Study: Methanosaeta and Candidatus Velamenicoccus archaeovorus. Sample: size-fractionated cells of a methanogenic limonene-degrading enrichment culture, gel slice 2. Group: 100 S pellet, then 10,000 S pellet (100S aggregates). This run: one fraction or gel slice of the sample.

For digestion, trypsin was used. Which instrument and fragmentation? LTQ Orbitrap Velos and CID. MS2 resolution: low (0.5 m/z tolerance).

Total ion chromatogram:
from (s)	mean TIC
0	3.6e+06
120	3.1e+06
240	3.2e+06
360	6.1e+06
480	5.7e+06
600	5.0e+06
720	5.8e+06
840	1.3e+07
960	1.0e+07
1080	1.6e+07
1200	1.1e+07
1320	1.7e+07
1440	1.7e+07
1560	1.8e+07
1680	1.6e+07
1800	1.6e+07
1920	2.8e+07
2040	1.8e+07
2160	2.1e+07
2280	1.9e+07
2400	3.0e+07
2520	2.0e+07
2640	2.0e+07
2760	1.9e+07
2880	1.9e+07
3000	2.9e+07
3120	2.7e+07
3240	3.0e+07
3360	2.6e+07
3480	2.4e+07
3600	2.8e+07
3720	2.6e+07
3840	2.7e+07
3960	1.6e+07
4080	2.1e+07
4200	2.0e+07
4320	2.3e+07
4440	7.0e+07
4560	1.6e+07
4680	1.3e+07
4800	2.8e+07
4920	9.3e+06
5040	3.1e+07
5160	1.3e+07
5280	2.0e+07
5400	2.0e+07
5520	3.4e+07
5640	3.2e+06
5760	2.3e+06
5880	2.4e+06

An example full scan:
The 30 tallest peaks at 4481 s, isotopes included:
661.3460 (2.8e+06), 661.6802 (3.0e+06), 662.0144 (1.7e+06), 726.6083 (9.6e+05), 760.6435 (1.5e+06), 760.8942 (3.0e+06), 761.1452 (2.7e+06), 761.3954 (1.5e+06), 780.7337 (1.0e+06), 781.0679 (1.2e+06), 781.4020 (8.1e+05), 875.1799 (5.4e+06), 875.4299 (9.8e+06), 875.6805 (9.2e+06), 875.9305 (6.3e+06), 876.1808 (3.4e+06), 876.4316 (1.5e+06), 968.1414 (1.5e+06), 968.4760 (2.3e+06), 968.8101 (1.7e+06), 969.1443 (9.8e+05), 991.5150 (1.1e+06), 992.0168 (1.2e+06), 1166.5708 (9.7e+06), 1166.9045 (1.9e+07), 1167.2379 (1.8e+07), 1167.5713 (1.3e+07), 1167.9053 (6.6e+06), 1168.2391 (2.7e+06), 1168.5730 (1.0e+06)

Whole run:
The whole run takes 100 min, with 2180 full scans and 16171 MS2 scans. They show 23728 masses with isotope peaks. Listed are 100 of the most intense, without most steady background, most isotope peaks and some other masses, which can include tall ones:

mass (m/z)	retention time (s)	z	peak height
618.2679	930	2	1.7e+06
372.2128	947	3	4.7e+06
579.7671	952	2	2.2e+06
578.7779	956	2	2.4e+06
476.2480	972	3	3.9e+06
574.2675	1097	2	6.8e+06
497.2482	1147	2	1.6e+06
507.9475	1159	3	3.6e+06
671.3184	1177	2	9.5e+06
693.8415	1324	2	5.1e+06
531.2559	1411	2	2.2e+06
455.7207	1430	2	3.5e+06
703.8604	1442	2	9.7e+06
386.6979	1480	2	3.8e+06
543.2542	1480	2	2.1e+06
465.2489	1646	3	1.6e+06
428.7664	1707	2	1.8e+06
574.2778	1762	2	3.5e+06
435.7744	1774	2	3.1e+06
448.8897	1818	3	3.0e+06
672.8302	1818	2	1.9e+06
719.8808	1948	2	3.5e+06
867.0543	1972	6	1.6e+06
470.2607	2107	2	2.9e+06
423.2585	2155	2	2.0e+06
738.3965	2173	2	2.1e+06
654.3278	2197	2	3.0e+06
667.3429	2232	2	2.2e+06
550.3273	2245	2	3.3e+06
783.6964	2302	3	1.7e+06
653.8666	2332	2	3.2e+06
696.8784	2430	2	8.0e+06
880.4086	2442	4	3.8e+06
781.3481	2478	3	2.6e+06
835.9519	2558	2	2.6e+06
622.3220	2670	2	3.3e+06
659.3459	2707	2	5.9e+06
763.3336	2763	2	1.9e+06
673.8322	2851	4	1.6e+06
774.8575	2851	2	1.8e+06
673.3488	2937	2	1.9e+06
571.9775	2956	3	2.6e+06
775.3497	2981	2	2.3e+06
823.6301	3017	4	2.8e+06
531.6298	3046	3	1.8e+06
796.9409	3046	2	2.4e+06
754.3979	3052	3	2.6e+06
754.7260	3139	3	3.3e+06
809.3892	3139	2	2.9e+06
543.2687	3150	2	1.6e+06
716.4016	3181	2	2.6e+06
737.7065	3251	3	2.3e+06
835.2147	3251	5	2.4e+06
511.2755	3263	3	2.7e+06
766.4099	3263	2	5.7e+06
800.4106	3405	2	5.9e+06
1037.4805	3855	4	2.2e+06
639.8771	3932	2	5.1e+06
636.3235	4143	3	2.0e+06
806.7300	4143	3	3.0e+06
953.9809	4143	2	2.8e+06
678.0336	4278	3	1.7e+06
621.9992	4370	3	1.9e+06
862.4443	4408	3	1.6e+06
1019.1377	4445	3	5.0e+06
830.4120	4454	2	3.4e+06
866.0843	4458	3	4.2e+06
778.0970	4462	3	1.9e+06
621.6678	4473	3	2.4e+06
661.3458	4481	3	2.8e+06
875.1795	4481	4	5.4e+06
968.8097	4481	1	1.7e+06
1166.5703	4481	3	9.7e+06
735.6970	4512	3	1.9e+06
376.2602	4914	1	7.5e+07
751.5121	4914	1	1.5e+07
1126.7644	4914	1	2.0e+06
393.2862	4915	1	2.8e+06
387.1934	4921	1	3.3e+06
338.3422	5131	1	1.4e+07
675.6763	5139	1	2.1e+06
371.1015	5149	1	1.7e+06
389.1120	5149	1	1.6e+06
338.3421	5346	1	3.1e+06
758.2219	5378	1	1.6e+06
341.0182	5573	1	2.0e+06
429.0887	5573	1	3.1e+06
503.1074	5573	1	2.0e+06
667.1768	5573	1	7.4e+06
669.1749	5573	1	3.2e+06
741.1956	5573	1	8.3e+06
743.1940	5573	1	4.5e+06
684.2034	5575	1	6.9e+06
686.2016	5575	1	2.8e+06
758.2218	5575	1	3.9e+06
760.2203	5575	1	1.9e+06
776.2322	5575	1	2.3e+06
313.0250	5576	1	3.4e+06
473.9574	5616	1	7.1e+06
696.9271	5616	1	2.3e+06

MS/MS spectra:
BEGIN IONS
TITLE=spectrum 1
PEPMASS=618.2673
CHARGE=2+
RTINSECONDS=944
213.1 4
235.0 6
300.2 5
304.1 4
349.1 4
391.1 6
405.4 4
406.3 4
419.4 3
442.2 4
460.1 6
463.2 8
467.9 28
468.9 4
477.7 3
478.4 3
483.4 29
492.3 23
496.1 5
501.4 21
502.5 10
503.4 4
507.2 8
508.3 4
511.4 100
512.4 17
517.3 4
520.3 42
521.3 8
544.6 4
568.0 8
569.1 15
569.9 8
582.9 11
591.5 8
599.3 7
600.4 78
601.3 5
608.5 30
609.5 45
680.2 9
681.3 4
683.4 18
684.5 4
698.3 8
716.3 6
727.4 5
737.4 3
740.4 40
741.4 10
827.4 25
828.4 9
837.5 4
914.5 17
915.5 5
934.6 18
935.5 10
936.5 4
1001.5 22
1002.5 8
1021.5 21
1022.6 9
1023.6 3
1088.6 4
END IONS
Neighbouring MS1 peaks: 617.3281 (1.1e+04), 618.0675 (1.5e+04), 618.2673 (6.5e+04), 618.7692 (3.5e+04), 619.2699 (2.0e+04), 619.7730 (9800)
What each peak is: b2 = 235.0 | b3-18 = 304.1 | y3 = 349.1 | b4-18 = 391.1 | y4 = 406.3 | y5 = 463.2 | b5-18 = 478.4 | y11-18(2+) = 492.3 | y11(2+) = 501.4 | y6 = 520.3 | y6 isotope = 521.3 | precursor-18(2+) = 609.5 | y7 = 683.4 | y7 isotope = 684.5 | b7-18 = 698.3 | b7 = 716.3 | y8 = 740.4 | y8 isotope = 741.4 | y9 = 827.4 | y9 isotope = 828.4 | y10 = 914.5 | y10 isotope = 915.5 | y11 = 1001.5 | y11 isotope = 1002.5 | y12 = 1088.6
Candidate: FSSSSGYGGGSSR
Match confidence: 99%
Close rivals: none close

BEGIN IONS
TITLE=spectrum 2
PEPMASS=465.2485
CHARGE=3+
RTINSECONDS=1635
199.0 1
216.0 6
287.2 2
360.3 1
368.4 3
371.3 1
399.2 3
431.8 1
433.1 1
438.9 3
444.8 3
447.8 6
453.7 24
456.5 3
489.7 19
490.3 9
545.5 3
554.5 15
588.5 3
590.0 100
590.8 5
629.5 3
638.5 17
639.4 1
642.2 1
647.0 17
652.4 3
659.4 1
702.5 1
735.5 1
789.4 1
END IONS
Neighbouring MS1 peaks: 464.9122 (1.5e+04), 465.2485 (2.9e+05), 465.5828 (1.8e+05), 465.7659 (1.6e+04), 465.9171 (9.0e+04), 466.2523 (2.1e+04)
What each peak is: b2 = 216.0 | y6(2+) = 368.4 | b4-17 = 399.2 | b8(2+) = 453.7 | y8(2+) = 489.7 | y9-18(2+) = 545.5 | y9(2+) = 554.5 | y5 = 588.5 | y10(2+) = 590.0 | y11(2+) = 647.0 | y6 = 735.5
Candidate: TNAENEFVTIKK
Match confidence: 99%
Close rivals: none close

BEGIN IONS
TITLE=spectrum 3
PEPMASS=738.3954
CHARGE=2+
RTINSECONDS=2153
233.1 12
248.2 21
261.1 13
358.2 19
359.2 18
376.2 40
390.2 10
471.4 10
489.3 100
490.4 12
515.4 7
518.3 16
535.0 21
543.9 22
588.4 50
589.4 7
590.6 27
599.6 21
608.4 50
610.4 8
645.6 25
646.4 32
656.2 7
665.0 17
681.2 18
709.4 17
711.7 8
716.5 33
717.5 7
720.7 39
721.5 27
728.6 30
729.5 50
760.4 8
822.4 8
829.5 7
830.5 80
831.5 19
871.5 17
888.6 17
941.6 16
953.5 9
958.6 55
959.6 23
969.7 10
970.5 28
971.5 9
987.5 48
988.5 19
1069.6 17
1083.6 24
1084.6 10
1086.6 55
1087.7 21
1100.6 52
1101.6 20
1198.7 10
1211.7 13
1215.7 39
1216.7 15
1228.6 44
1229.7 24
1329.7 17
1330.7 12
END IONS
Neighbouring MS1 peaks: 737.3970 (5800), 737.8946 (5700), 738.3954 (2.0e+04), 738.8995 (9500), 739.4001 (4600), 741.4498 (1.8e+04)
What each peak is: a2 = 233.1 | y2 = 248.2 | b2 = 261.1 | y3-18 = 358.2 | y3 = 376.2 | b3 = 390.2 | y4 = 489.3 | b4 = 518.3 | y9-18(2+) = 535.0 | y9(2+) = 543.9 | y5 = 588.4 | y5 isotope = 589.4 | y10(2+) = 608.4 | b5 = 646.4 | y11-18(2+) = 656.2 | y11(2+) = 665.0 | y6 = 716.5 | y6 isotope = 717.5 | precursor-18(2+) = 729.5 | b6 = 760.4 | y7 = 830.5 | y7 isotope = 831.5 | b7-17 = 871.5 | b7 = 888.6 | y8-17 = 941.6 | y8 = 958.6 | y8 isotope = 959.6 | b8-17 = 970.5 | b8-17 isotope = 971.5 | b8 = 987.5 | b8 isotope = 988.5 | y9-17 = 1069.6 | b9-17 = 1083.6 | b9-17 isotope = 1084.6 | y9 = 1086.6 | y9 isotope = 1087.7 | b9 = 1100.6 | b9 isotope = 1101.6 | b10-17 = 1211.7 | y10 = 1215.7 | y10 isotope = 1216.7 | b10 = 1228.6 | b10 isotope = 1229.7 | b11 = 1329.7 | b11 isotope = 1330.7
Candidate: FLEQQNQVLQTK
Match confidence: 99%
Close rivals: none close

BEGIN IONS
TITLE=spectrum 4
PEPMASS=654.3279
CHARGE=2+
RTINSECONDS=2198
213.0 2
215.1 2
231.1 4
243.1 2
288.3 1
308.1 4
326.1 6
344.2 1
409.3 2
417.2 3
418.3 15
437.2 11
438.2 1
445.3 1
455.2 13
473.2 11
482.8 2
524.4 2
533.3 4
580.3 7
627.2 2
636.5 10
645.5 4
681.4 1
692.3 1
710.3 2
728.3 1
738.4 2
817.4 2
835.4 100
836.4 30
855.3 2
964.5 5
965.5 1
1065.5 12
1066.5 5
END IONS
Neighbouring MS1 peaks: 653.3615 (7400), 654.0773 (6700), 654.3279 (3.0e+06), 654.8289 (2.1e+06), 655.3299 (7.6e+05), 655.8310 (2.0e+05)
What each peak is: a2 = 215.1 | y2 = 288.3 | b3-18 = 326.1 | y3 = 417.2 | y7(2+) = 418.3 | b4-18 = 455.2 | b4 = 473.2 | y8(2+) = 482.8 | y9(2+) = 533.3 | y4 = 580.3 | precursor-18(2+) = 645.5 | b7-18 = 710.3 | b7 = 728.3 | y6 = 738.4 | y7-18 = 817.4 | y7 = 835.4 | y7 isotope = 836.4 | y8 = 964.5 | y8 isotope = 965.5 | y9 = 1065.5 | y9 isotope = 1066.5
Candidate: EITEPGTYEIR
Match confidence: 99%
Close rivals: none close

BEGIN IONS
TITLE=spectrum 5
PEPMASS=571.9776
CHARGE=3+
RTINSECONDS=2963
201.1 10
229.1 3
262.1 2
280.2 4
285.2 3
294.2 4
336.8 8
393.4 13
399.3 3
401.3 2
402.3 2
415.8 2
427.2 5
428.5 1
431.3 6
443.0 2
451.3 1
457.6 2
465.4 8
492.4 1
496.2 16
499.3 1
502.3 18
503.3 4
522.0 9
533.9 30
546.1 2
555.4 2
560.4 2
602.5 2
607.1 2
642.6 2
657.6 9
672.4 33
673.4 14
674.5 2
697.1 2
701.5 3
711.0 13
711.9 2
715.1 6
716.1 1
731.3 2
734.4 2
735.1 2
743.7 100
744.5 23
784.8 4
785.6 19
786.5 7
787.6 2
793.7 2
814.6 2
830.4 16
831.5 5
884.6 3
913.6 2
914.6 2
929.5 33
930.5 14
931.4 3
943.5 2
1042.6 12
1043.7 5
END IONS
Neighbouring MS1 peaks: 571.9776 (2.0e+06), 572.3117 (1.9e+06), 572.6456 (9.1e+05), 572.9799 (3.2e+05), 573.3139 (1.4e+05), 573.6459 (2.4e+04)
What each peak is: a2 or b4(2+) = 201.1 | b2 = 229.1 | y2 = 294.2 | y6(2+) = 336.8 | y7(2+) = 393.4 | y3 = 431.3 | b9(2+) = 465.4 | y14(3+) = 496.2 | y4 = 502.3 | y4 isotope = 503.3 | b10(2+) = 522.0 | y15(3+) = 533.9 | b12(2+) = 607.1 | y12(2+) = 657.6 | y6 = 672.4 | y6 isotope = 673.4 | b14(2+) = 711.0 | y13(2+) = 715.1 | y14(2+) = 743.7 | y7 = 785.6 | y7 isotope = 786.5 | b8 = 830.4 | b8 isotope = 831.5 | y8 = 884.6 | b9 = 929.5 | b9 isotope = 930.5 | b10 = 1042.6 | b10 isotope = 1043.7
Candidate: DIGDSKDVVIVAAHFK
Match confidence: 99%
Close rivals: none close

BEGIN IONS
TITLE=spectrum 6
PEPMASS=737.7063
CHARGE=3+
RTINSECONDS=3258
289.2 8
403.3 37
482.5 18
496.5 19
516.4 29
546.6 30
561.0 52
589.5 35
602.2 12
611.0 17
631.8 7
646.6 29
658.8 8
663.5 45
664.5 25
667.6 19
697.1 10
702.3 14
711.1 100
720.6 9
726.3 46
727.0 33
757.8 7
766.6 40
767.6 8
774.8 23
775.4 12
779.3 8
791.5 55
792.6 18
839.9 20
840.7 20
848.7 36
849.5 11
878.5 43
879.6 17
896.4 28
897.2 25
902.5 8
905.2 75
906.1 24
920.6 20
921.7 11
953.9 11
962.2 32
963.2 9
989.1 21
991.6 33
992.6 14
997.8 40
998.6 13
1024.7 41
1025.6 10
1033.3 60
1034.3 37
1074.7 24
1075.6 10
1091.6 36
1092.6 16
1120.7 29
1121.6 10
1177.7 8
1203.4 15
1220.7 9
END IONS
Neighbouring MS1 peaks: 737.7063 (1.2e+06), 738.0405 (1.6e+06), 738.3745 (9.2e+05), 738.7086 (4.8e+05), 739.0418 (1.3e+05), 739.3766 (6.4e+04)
What each peak is: y3 = 289.2 | y4 = 403.3 | b9(2+) = 496.5 | y5 = 516.4 | y10(2+) = 546.6 | b10(2+) = 561.0 | b11(2+) = 589.5 | y11(2+) = 611.0 | b12(2+) = 646.6 | y6 = 663.5 | y12(2+) = 667.6 | b13(2+) = 711.1 | b14(2+) or y14(2+) = 774.8 | b7 = 779.3 | y7 = 791.5 | y7 isotope = 792.6 | b15(2+) = 848.7 | b8 = 878.5 | b8 isotope = 879.6 | y8-18 = 902.5 | b16(2+) = 905.2 | y8 = 920.6 | y8 isotope = 921.7 | b17(2+) = 962.2 | b9 = 991.6 | b9 isotope = 992.6 | b18(2+) = 997.8 | b19(2+) = 1033.3 | y10 = 1091.6 | y10 isotope = 1092.6 | b10 = 1120.7 | b10 isotope = 1121.6 | b11 = 1177.7 | y11 = 1220.7
Candidate: LGEHNIDVLEGNEQFINAAK
Match confidence: 99%
Close rivals: none close

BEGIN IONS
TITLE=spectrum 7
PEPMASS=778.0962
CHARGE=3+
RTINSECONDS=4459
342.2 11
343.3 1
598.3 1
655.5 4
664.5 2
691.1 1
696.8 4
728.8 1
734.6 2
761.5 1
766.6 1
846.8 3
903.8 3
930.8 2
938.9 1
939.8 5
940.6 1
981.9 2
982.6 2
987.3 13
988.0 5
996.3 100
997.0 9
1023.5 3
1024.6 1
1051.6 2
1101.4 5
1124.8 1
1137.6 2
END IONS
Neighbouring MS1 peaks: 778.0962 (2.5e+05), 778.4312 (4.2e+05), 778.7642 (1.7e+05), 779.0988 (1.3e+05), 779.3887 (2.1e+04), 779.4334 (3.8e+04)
What each peak is: y3 = 342.2 | b14(2+) = 655.5 | b18(2+) = 846.8 | b19(2+) = 903.8 | b20(2+) = 939.8 | b21-18(2+) = 987.3 | b21(2+) = 996.3 | y10 = 1023.5 | y10 isotope = 1024.6 | b23(2+) = 1101.4
Candidate: ALGKPTGDLSALANPDAVDAIPLI
Match confidence: 90%
Close rivals: none close

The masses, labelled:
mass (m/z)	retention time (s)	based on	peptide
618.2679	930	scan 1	FSSSSGYGGGSSR
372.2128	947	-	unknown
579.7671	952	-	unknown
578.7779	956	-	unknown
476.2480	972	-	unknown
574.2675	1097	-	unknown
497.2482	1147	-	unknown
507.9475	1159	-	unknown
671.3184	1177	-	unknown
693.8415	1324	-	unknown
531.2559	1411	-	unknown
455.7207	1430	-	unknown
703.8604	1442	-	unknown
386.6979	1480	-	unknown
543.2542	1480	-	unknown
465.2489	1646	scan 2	TNAENEFVTIKK
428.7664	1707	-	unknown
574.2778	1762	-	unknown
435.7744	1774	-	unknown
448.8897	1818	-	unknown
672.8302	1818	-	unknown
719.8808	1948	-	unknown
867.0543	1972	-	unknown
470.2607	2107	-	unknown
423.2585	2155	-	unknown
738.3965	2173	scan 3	FLEQQNQVLQTK
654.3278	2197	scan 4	EITEPGTYEIR
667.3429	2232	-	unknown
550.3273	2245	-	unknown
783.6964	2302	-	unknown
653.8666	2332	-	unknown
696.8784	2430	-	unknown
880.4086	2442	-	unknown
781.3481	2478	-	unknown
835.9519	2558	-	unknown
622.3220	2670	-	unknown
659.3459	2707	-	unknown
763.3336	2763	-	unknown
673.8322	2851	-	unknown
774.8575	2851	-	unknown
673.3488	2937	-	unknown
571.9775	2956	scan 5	DIGDSKDVVIVAAHFK
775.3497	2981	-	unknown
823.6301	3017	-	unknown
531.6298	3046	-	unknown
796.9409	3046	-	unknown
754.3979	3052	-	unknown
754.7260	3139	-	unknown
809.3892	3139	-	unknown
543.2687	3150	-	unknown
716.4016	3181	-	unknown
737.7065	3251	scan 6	LGEHNIDVLEGNEQFINAAK
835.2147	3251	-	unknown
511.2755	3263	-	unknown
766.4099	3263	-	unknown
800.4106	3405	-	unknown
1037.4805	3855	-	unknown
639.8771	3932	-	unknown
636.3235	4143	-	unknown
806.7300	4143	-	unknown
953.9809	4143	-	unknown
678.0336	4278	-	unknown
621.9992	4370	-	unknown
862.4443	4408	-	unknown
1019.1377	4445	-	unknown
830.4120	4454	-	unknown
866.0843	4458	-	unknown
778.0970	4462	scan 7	ALGKPTGDLSALANPDAVDAIPLI
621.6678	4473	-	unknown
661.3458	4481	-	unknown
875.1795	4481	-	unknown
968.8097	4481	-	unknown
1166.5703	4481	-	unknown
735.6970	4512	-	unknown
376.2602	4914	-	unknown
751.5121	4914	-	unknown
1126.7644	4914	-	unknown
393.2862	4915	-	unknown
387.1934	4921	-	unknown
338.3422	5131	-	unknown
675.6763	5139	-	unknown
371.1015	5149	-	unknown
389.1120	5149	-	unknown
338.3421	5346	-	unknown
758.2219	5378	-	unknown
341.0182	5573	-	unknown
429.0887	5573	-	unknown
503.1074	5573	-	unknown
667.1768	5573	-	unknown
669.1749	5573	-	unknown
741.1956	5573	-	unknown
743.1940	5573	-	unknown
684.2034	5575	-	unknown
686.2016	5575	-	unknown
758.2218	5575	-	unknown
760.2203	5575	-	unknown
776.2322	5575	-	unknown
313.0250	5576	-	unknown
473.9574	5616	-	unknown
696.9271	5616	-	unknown